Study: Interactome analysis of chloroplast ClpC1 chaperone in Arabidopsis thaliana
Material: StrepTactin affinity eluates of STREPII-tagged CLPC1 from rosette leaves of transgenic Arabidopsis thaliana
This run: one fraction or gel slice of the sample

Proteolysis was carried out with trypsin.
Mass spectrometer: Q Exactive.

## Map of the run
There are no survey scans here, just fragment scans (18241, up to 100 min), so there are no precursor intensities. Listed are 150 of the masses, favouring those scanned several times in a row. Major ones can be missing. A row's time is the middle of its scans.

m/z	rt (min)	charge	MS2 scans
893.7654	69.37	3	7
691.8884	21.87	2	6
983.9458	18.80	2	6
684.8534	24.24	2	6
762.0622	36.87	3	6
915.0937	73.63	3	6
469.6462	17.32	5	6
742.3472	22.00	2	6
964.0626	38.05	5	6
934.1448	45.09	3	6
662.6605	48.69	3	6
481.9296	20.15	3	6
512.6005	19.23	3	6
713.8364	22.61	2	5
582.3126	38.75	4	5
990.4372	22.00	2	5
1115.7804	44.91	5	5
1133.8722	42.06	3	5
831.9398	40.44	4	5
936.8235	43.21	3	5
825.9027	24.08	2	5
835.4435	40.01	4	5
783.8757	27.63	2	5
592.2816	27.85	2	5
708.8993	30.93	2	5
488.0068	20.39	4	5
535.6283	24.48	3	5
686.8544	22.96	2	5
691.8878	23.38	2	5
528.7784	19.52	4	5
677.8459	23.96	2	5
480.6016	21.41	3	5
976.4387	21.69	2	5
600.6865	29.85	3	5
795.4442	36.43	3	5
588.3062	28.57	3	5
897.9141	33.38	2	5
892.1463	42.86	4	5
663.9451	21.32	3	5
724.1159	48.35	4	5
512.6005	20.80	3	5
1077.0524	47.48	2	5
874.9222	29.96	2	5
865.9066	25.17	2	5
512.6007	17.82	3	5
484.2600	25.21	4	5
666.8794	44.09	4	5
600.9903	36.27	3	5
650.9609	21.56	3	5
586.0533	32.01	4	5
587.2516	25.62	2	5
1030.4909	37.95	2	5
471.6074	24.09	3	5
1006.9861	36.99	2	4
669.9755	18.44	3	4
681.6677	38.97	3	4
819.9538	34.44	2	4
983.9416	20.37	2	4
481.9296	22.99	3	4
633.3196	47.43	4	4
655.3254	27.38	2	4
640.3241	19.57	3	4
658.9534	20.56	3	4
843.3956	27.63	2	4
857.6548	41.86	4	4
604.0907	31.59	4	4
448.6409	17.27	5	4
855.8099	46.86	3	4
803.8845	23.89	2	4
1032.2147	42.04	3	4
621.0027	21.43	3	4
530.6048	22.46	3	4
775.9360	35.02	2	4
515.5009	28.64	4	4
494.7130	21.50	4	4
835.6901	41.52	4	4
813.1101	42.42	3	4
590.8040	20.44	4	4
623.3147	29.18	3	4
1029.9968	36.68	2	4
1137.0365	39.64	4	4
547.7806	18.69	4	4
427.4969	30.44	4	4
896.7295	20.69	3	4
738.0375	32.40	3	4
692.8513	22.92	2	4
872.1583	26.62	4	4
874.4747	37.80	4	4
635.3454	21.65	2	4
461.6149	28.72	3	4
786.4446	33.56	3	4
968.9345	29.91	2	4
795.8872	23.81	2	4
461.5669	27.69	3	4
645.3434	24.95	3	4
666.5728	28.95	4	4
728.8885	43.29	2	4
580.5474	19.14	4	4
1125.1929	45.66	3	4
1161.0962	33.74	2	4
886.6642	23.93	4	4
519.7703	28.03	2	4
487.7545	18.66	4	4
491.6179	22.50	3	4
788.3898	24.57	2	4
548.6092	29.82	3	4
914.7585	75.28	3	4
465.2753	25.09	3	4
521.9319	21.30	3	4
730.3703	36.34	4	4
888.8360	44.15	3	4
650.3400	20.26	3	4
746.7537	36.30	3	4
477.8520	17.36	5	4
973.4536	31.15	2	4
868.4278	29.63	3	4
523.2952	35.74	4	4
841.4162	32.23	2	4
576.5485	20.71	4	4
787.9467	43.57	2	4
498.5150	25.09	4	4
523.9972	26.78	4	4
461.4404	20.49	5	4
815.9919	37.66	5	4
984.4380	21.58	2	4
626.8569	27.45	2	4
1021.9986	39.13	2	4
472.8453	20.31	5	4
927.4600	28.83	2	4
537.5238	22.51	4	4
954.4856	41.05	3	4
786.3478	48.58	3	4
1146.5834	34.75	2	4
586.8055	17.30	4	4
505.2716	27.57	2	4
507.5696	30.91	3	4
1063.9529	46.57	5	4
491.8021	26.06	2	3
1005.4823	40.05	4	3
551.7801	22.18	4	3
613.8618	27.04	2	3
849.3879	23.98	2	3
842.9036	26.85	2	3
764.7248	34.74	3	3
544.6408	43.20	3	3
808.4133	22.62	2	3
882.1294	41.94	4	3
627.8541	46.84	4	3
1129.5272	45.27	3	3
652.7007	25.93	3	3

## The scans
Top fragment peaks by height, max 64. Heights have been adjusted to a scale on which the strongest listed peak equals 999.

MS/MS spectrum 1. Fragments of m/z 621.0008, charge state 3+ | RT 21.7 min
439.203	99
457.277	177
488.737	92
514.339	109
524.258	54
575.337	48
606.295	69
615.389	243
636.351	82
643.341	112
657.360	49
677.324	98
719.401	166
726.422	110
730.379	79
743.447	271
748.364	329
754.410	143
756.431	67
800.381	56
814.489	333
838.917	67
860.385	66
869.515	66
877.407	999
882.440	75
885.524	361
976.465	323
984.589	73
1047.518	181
Marked peaks: 514.34 -> y5 | 615.39 -> y6 +T | 743.45 -> y7 +Q | 814.49 -> y8 +A | 885.52 -> y9 +A | 984.59 -> y10 +V | 606.30 -> b5 | 677.32 -> b6 +A | 748.36 -> b7 +A | 877.41 -> b8 +E | 439.20 -> b8 2+ | 976.47 -> b9 +V | 488.74 -> b9 2+ | 1047.52 -> b10 +A | 524.26 -> b10 2+ | 726.42 -> y7-NH3 | 860.39 -> b8-NH3
Putative IDs:
1. KSQDFAAEVAAQTAAKPK (prob. 99%)
Source protein: Polyprotein of EF-Ts, chloroplastic (PETs, Q9SZD6)

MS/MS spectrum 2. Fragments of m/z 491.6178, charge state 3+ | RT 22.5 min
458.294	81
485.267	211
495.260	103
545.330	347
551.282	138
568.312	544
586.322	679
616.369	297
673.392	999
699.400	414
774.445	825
Marked peaks: 458.29 -> y4 | 545.33 -> y5 +S | 616.37 -> y6 +A | 673.39 -> y7 +G | 774.45 -> y8 +T | 485.27 -> b4 | 586.32 -> b5 +T | 699.40 -> b6 +I | 568.31 -> b5-H2O
Putative IDs:
1. KQDITITGASTLPK (prob. 99%)
Source protein: Heat shock 70 kDa protein 6, chloroplastic (HSP70-6, Q9STW6) (or a close relative)

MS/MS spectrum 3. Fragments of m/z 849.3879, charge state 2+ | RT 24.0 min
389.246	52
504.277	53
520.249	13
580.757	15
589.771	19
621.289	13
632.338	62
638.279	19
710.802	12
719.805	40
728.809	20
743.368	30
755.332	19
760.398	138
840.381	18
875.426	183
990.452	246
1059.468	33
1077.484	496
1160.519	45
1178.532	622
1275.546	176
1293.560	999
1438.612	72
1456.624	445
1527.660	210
Marked peaks: 504.28 -> y4 | 632.34 -> y5 +Q | 760.40 -> y6 +Q | 875.43 -> y7 +D | 990.45 -> y8 +D | 1077.48 -> y9 +S | 1178.53 -> y10 +T | 589.77 -> y10 2+ | 1293.56 -> y11 +D | 1456.62 -> y12 +Y | 728.81 -> y12 2+ | 1527.66 -> y13 +A | 621.29 -> b6 | 743.37 -> y6-NH3 | 1059.47 -> y9-H2O | 1160.52 -> y10-H2O | 1275.55 -> y11-H2O | 638.28 -> y11-H2O 2+ | 1438.61 -> y12-H2O | 719.81 -> y12-H2O 2+ | 755.33 -> y13-H2O 2+ | 840.38 -> precursor-H2O 2+
Putative IDs:
1. GLAYDTSDDQQDITR (prob. 99%)
Source protein: Ribulose bisphosphate carboxylase/oxygenase activase, chloroplastic (RCA, P10896)

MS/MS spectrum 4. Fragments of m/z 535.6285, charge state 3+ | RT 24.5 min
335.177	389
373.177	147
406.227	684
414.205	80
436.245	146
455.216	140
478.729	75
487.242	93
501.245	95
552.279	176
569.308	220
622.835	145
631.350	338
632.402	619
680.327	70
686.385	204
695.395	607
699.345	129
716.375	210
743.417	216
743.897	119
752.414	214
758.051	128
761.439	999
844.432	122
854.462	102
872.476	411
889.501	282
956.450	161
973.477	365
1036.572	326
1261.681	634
Marked peaks: 406.23 -> y4 | 632.40 -> y6 +II | 761.44 -> y7 +E | 889.50 -> y8 +Q | 1036.57 -> y9 +F | 1261.68 -> y11 +PQ | 631.35 -> y11 2+ | 695.40 -> y12 2+ +K | 752.41 -> y13 2+ +N | 569.31 -> b5 | 716.38 -> b6 +F | 844.43 -> b7 +Q | 973.48 -> b8 +E | 487.24 -> b8 2+ | 872.48 -> y8-NH3 | 436.25 -> y8-H2O 2+ | 622.84 -> y11-NH3 2+ | 686.39 -> y12-H2O 2+ | 743.90 -> y13-NH3 2+ | 552.28 -> b5-NH3 | 699.35 -> b6-NH3 | 414.21 -> b7-NH3 2+ | 956.45 -> b8-NH3 | 478.73 -> b8-NH3 2+ | 501.25 -> PQFQ internal
Putative IDs:
1. TNKPQFQEIIASTK (prob. 99%)
Source protein: ATP synthase subunit alpha, chloroplastic (atpA, P56757)

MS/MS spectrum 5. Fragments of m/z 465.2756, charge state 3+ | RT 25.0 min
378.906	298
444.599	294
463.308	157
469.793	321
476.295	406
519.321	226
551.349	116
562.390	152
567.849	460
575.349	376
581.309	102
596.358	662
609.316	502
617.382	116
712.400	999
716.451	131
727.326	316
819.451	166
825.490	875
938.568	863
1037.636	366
Marked peaks: 575.35 -> y5 | 712.40 -> y6 +H | 825.49 -> y7 +I | 938.57 -> y8 +L | 469.79 -> y8 2+ | 1037.64 -> y9 +V | 519.32 -> y9 2+ | 567.85 -> y10 2+ +P | 596.36 -> y11 2+ +G
Putative IDs:
1. TTGPVLIHVVTEK (prob. 99%)
Source protein: 1-deoxy-D-xylulose-5-phosphate synthase, chloroplastic (DXS, Q38854)

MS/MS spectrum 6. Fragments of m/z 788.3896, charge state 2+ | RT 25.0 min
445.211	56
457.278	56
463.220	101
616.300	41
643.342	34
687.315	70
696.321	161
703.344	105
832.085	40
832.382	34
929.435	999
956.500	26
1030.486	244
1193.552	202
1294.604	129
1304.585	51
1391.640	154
Marked peaks: 616.30 -> y6 | 703.34 -> y7 +S | 832.38 -> y8 +E | 929.44 -> y9 +P | 1030.49 -> y10 +T | 1193.55 -> y11 +Y | 1294.60 -> y12 +T | 1391.64 -> y13 +P | 696.32 -> y13 2+ | 445.21 -> y4-NH3 | 687.32 -> y13-H2O 2+ | 463.22 -> PTYT internal
Putative IDs:
1. ALPTYTPESPGDATR (prob. 99%)
Source protein: Transketolase-1, chloroplastic (TKL-1, Q8RWV0)

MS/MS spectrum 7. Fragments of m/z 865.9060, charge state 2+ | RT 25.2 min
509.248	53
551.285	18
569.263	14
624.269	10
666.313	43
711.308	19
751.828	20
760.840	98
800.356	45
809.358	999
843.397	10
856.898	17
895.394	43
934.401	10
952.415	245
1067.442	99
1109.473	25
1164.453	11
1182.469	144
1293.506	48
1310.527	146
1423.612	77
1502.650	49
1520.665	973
Marked peaks: 509.25 -> y4 | 624.27 -> y5 +D | 711.31 -> y6 +S | 895.39 -> y8 +PS | 952.42 -> y9 +G | 1067.44 -> y10 +D | 1182.47 -> y11 +D | 1310.53 -> y12 +Q | 1423.61 -> y13 +L | 1520.67 -> y14 +P | 760.84 -> y14 2+ | 809.36 -> y15 2+ +P | 934.40 -> y9-H2O | 1164.45 -> y11-H2O | 1293.51 -> y12-NH3 | 1502.65 -> y14-H2O | 751.83 -> y14-H2O 2+ | 800.36 -> y15-H2O 2+ | 856.90 -> precursor-H2O 2+ | 551.29 -> PPLQD internal | 666.31 -> PPLQDD internal
Putative IDs:
1. LPPLQDDGPSSDNYGR (prob. 99%)
Source protein: DEAD-box ATP-dependent RNA helicase 3, chloroplastic (RH3, Q8L7S8)

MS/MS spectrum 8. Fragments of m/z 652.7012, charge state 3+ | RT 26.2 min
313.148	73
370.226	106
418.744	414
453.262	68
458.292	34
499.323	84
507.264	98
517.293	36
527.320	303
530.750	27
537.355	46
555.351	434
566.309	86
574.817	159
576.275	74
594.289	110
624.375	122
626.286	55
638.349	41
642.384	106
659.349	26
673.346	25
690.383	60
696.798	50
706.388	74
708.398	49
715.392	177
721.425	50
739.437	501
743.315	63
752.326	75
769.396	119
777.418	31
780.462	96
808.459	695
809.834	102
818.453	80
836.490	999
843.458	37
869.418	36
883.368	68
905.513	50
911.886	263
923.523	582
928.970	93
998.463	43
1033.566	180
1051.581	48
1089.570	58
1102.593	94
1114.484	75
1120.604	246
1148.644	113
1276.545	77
Marked peaks: 458.29 -> y4 | 555.35 -> y5 +P | 642.38 -> y6 +S | 739.44 -> y7 +P | 370.23 -> y7 2+ | 836.49 -> y8 +P | 418.74 -> y8 2+ | 923.52 -> y9 +S | 1051.58 -> y10 +Q | 1148.64 -> y11 +P | 574.82 -> y11 2+ | 715.39 -> y14 2+ +PPS | 527.32 -> b5 | 624.38 -> b6 +P | 721.43 -> b7 +P | 808.46 -> b8 +S | 905.51 -> b9 +P | 453.26 -> b9 2+ | 1033.57 -> b10 +Q | 517.29 -> b10 2+ | 1120.60 -> b11 +S | 566.31 -> y11-NH3 2+ | 706.39 -> y14-H2O 2+ | 1102.59 -> b11-H2O | 499.32 -> a5 | 780.46 -> a8 | 594.29 -> PPSPQS internal
Putative IDs:
1. KLDVAPPSPQSPPSPPTLK (prob. 99%)
Source protein: Protein HIGH CHLOROPHYLL FLUORESCENCE PHENOTYPE 173, chloroplastic (HCF173, Q8W4D6)

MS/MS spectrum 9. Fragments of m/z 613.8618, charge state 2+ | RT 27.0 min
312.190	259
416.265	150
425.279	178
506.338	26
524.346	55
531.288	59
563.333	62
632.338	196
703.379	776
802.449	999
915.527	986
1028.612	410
Marked peaks: 416.27 -> y4 | 531.29 -> y5 +D | 632.34 -> y6 +T | 703.38 -> y7 +A | 802.45 -> y8 +V | 915.53 -> y9 +L | 1028.61 -> y10 +I | 563.33 -> y11 2+ +P | 312.19 -> b3 +TPI | 425.28 -> b4 +L | 524.35 -> b5 +V | 506.34 -> b5-H2O
Putative IDs:
1. TPILVATDVAAR (prob. 99%)
Source protein: DEAD-box ATP-dependent RNA helicase 37 (RH37, Q84W89) (or a close relative)

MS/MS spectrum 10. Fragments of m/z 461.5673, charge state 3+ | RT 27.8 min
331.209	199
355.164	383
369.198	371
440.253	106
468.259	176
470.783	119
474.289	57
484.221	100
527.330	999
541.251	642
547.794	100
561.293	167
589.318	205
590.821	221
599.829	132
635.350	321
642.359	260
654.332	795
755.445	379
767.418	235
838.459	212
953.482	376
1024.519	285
Marked peaks: 369.20 -> y3 +GHR | 484.22 -> y4 +D | 541.25 -> y5 +G | 654.33 -> y6 +L | 767.42 -> y7 +I | 838.46 -> y8 +A | 953.48 -> y9 +D | 1024.52 -> y10 +A | 561.29 -> y11 2+ +P | 355.16 -> PADA internal
Putative IDs:
1. NFPADAILGDGHR (prob. 99%)
Source protein: Subtilisin-like protease SBT1.6 (SBT1.6, O49607)
Likely also present: LAEEGKLDPVVGR/3 at m/z 461.59, with 331.21 -> y3 | 527.33 -> y5 | 642.36 -> y6 | 755.45 -> y7

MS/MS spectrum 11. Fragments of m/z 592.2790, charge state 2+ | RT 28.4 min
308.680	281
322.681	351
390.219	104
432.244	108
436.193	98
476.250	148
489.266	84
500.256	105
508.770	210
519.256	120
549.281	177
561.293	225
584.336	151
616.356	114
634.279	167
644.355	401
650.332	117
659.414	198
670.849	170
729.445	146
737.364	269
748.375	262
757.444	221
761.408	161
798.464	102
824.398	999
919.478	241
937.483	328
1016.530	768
Marked peaks: 549.28 -> y4 | 650.33 -> y5 +T | 737.36 -> y6 +S | 824.40 -> y7 +S | 937.48 -> y8 +I | 919.48 -> y8-H2O
Putative IDs:
1. DMISSTLTC(+57.02)R (prob. 99%)
Source protein: Glucose-6-phosphate 1-dehydrogenase 1, chloroplastic (G6PD1, Q43727)

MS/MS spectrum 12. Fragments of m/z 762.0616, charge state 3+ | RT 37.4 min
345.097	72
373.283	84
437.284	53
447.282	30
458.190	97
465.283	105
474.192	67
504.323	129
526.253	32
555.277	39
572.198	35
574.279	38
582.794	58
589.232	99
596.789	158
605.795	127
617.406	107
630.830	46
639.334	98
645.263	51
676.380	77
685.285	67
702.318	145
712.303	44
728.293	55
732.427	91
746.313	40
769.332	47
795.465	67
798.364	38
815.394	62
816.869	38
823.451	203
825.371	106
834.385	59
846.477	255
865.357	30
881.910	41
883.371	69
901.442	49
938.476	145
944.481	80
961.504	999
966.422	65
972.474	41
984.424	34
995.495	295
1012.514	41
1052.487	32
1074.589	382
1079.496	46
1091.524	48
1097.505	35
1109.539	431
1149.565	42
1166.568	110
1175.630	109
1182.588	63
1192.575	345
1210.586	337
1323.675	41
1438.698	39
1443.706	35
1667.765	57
Marked peaks: 373.28 -> y3 +LIK | 504.32 -> y4 +M | 617.41 -> y5 +I | 732.43 -> y6 +D | 846.48 -> y7 +N | 961.50 -> y8 +D | 1074.59 -> y9 +L | 1175.63 -> y10 +T | 465.28 -> b4 | 676.38 -> b6 +PN | 823.45 -> b7 +F | 938.48 -> b8 +N(+0.98) | 995.50 -> b9 +G | 1109.54 -> b10 +N | 555.28 -> b10 2+ | 1210.59 -> b11 +T | 605.80 -> b11 2+ | 1323.68 -> b12 +L | 1438.70 -> b13 +D | 1667.77 -> b15 +ND | 834.39 -> b15 2+ | 944.48 -> y8-NH3 | 1443.71 -> y13-H2O | 901.44 -> y16-H2O 2+ | 1091.52 -> b10-H2O | 1192.58 -> b11-H2O | 596.79 -> b11-H2O 2+ | 1182.59 -> a11 | 458.19 -> LDND internal | 645.26 -> PNFN(+0.98)GN internal
Putative IDs:
1. IITHPNFN(+0.98)GNTLDNDIMLIK (prob. 99%)
Source protein: Trypsin (P00761, Sus scrofa), a common contaminant

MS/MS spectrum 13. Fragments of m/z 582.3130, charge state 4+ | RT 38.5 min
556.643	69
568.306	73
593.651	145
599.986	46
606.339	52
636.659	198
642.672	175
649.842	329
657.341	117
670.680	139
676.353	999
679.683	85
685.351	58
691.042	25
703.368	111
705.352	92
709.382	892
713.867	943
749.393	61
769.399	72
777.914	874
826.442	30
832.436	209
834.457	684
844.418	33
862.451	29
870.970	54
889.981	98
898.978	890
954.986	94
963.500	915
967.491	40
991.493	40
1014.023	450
Marked peaks: 832.44 -> y6 | 568.31 -> y8 2+ +FR | 649.84 -> y9 2+ +Y | 713.87 -> y10 2+ +Q | 777.91 -> y11 2+ +K | 834.46 -> y12 2+ +L | 556.64 -> y12 3+ | 898.98 -> y13 2+ +E | 963.50 -> y14 2+ +E | 642.67 -> y14 3+ | 1014.02 -> y15 2+ +T | 676.35 -> y15 3+ | 709.38 -> y16 3+ +V | 705.35 -> y10-NH3 2+ | 769.40 -> y11-NH3 2+ | 889.98 -> y13-H2O 2+ | 954.99 -> y14-NH3 2+
Putative IDs:
1. SLVTEELKQYFRPE(+57.02)FLNR (prob. 35%)
Source protein: Chaperone protein ClpC1, chloroplastic (CLPC1, Q9FI56) (or a close relative), if the peptide is right

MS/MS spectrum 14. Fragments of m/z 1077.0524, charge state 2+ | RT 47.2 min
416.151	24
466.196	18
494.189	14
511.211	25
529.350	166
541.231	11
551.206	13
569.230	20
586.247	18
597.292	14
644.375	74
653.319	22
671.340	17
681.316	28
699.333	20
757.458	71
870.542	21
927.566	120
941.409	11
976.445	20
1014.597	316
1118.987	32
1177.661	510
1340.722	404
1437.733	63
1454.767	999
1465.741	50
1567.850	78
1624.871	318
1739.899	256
Marked peaks: 529.35 -> y5 | 644.38 -> y6 +D | 757.46 -> y7 +I | 870.54 -> y8 +L | 927.57 -> y9 +G | 1014.60 -> y10 +S | 1177.66 -> y11 +Y | 1340.72 -> y12 +Y | 1454.77 -> y13 +N | 1567.85 -> y14 +I | 1624.87 -> y15 +G | 1739.90 -> y16 +D | 586.25 -> b6 | 699.33 -> b7 +I | 976.45 -> b9 +NY | 1437.73 -> y13-NH3 | 511.21 -> b5-H2O | 681.32 -> b7-H2O | 671.34 -> a7
Putative IDs:
1. GINEDGINYYSGLIDGLIAR (prob. 99%)
Source protein: Myrosinase 2 (TGG2, Q9C5C2)

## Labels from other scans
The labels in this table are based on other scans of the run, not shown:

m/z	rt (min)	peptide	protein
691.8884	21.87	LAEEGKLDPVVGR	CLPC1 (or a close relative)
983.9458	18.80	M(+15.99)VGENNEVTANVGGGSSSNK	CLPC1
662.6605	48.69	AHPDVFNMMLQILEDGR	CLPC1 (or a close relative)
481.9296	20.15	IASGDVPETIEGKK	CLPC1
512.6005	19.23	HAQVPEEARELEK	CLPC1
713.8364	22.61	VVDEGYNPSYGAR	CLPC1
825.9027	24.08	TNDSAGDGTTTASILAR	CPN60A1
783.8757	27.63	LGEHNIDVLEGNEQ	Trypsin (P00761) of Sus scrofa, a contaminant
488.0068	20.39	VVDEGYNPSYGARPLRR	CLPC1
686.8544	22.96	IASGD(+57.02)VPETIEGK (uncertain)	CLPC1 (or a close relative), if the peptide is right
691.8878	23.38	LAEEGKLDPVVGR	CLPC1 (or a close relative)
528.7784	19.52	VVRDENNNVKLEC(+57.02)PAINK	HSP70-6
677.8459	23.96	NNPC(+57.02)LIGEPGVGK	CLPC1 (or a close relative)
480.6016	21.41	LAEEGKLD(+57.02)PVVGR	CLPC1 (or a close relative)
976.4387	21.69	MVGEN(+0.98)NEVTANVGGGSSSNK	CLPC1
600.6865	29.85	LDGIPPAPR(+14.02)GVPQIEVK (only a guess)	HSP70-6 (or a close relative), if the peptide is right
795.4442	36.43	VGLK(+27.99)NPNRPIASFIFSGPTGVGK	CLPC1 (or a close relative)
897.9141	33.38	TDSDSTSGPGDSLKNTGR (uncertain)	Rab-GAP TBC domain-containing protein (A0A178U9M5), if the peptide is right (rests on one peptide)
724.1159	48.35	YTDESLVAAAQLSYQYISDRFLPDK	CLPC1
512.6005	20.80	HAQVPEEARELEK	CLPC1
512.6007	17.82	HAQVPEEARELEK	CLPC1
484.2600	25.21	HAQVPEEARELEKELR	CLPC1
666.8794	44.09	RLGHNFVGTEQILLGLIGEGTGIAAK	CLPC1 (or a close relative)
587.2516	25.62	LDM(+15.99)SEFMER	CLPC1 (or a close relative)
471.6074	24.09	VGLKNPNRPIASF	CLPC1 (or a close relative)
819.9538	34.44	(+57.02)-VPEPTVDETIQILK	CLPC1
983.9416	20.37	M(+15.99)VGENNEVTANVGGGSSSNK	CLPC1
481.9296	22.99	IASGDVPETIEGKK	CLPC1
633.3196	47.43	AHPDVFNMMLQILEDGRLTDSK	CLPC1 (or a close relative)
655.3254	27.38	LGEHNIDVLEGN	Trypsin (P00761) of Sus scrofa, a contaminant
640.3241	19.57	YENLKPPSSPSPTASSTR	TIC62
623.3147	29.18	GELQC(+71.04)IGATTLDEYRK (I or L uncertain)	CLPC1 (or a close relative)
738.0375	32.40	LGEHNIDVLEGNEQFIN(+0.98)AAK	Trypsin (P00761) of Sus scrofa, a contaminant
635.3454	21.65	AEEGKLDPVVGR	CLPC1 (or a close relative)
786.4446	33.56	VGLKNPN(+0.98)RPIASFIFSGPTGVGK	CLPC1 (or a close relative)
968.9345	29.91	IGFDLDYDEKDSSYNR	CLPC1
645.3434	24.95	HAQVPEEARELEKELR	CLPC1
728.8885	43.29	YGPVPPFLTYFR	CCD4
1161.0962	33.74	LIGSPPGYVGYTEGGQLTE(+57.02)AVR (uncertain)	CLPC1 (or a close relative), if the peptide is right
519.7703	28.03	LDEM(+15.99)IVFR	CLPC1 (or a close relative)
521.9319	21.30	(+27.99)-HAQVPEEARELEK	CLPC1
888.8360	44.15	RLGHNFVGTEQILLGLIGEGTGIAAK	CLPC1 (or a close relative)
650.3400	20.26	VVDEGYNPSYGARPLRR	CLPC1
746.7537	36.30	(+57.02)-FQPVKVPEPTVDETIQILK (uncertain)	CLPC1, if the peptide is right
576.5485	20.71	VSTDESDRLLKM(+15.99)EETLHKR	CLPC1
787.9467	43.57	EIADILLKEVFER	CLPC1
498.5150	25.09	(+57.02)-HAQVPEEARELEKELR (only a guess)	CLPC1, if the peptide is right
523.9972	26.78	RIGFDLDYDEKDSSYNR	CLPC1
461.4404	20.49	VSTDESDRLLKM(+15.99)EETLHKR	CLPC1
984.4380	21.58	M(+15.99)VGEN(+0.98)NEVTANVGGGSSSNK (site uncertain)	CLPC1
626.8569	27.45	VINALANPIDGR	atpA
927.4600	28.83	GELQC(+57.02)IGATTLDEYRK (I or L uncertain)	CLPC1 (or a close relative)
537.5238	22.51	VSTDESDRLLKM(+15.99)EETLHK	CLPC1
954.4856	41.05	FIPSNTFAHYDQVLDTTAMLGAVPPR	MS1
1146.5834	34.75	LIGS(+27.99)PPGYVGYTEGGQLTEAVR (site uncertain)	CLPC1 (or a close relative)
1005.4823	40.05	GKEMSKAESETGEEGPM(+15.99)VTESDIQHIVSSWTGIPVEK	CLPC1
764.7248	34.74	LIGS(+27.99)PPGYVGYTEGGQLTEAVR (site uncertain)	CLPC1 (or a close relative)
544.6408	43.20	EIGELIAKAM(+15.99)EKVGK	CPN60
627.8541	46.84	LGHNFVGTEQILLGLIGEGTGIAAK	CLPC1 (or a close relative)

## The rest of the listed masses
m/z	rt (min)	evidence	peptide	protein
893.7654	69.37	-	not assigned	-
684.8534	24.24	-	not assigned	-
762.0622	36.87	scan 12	IITHPNFN(+0.98)GNTLDNDIMLIK	Trypsin (P00761) of Sus scrofa, a contaminant
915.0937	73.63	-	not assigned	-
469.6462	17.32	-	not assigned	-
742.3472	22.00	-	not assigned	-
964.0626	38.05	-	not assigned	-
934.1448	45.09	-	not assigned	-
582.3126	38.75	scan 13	SLVTEELKQYFRPE(+57.02)FLNR (only a guess)	CLPC1 (or a close relative), if the peptide is right
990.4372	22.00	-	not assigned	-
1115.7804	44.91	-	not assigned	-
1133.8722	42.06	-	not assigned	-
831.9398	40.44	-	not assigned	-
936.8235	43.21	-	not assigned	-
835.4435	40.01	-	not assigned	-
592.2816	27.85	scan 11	DMISSTLTC(+57.02)R	G6PD1
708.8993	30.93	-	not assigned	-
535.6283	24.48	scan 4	TNKPQFQEIIASTK	atpA
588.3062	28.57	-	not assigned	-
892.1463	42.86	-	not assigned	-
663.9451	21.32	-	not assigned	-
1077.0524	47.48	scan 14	GINEDGINYYSGLIDGLIAR	TGG2
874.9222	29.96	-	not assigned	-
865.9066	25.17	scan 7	LPPLQDDGPSSDNYGR	RH3
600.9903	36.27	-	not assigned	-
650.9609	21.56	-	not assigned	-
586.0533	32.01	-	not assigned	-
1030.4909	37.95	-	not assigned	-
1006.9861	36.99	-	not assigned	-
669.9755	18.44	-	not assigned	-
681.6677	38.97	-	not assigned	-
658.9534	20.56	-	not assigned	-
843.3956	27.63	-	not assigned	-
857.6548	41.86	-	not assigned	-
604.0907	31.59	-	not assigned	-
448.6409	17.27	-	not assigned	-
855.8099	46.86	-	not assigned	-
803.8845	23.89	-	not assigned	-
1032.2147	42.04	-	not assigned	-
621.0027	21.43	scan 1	KSQDFAAEVAAQTAAKPK	PETs
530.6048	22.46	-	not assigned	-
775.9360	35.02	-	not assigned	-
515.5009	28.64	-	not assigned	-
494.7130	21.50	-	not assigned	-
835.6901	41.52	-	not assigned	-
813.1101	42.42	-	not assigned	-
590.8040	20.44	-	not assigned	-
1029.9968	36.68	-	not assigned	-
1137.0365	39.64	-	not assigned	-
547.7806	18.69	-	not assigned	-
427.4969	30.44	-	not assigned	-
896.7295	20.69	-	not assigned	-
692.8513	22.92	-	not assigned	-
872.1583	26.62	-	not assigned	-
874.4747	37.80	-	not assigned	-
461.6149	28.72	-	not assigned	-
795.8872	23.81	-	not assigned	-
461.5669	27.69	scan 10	NFPADAILGDGHR	SBT1.6
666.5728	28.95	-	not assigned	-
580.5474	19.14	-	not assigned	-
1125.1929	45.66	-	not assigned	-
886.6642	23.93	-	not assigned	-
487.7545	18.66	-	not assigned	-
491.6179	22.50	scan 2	KQDITITGASTLPK	HSP70-6 (or a close relative)
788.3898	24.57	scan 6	ALPTYTPESPGDATR	TKL-1
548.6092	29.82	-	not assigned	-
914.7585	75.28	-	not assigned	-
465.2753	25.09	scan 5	TTGPVLIHVVTEK	DXS
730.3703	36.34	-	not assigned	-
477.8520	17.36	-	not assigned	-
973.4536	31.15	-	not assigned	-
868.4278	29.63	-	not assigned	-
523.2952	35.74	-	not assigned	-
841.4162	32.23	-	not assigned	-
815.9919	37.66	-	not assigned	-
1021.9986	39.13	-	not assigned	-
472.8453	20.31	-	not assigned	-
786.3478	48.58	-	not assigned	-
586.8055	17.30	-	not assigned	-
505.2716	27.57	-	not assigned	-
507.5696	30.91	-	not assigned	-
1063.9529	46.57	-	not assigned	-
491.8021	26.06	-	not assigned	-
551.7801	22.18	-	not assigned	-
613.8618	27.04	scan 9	TPILVATDVAAR	RH37 (or a close relative)
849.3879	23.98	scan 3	GLAYDTSDDQQDITR	RCA
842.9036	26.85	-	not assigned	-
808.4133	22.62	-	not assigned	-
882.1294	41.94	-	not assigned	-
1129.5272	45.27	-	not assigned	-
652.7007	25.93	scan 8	KLDVAPPSPQSPPSPPTLK	HCF173

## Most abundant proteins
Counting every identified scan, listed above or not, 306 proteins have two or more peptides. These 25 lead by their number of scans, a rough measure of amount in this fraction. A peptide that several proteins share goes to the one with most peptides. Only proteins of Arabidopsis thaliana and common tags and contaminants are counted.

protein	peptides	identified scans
Chaperone protein ClpC1, chloroplastic (CLPC1, Q9FI56)	187	2809
Heat shock 70 kDa protein 6, chloroplastic (HSP70-6, Q9STW6)	41	107
Trypsin (P00761, Sus scrofa), a common contaminant	20	90
ATP synthase subunit alpha, chloroplastic (atpA, P56757)	19	73
Heat shock 70 kDa protein 1 (HSP70-1, P22953)	27	69
Putative elongation factor TypA-like SVR3, chloroplastic (SVR3, F4K410)	24	58
V-type proton ATPase catalytic subunit A (VHA-A, O23654)	36	57
5-methyltetrahydropteroyltriglutamate--homocysteine methyltransferase 1 (MS1, O50008)	23	57
Transketolase-1, chloroplastic (TKL-1, Q8RWV0)	22	56
Heat shock protein 90-5, chloroplastic (HSP90-5, Q9SIF2)	33	49
Myrosinase 2 (TGG2, Q9C5C2)	19	45
Chaperonin 60 subunit beta 2, chloroplastic (CPN60B2, Q9LJE4)	25	42
Chaperonin 60 subunit alpha 1, chloroplastic (CPN60A1, P21238)	19	38
Heat shock protein 90-2 (HSP90-2, P55737)	23	36
Elongation factor 2 (LOS1, Q9ASR1)	22	35
Ribulose bisphosphate carboxylase/oxygenase activase, chloroplastic (RCA, P10896)	14	34
Subtilisin-like protease SBT1.7 (SBT1.7, O65351)	16	33
Subtilisin-like protease SBT1.4 (SBT1.4, Q9LVJ1)	12	30
4-hydroxy-3-methylbut-2-en-1-yl diphosphate synthase (ferredoxin), chloroplastic (ISPG, F4K0E8)	23	29
Acetolactate synthase, chloroplastic (ALS, P17597)	17	28
DEAD-box ATP-dependent RNA helicase 3, chloroplastic (RH3, Q8L7S8)	21	27
DEAD-box ATP-dependent RNA helicase 37 (RH37, Q84W89)	17	27
phosphoglucomutase (alpha-D-glucose-1,6-bisphosphate-dependent) (AT9943_LOCUS2029, A0A7G2DSK9)	20	25
Protein EXECUTER 2, chloroplastic (EX2, Q94AT5)	18	25
Subtilisin-like protease SBT1.8 (SBT1.8, Q9ZUF6)	16	25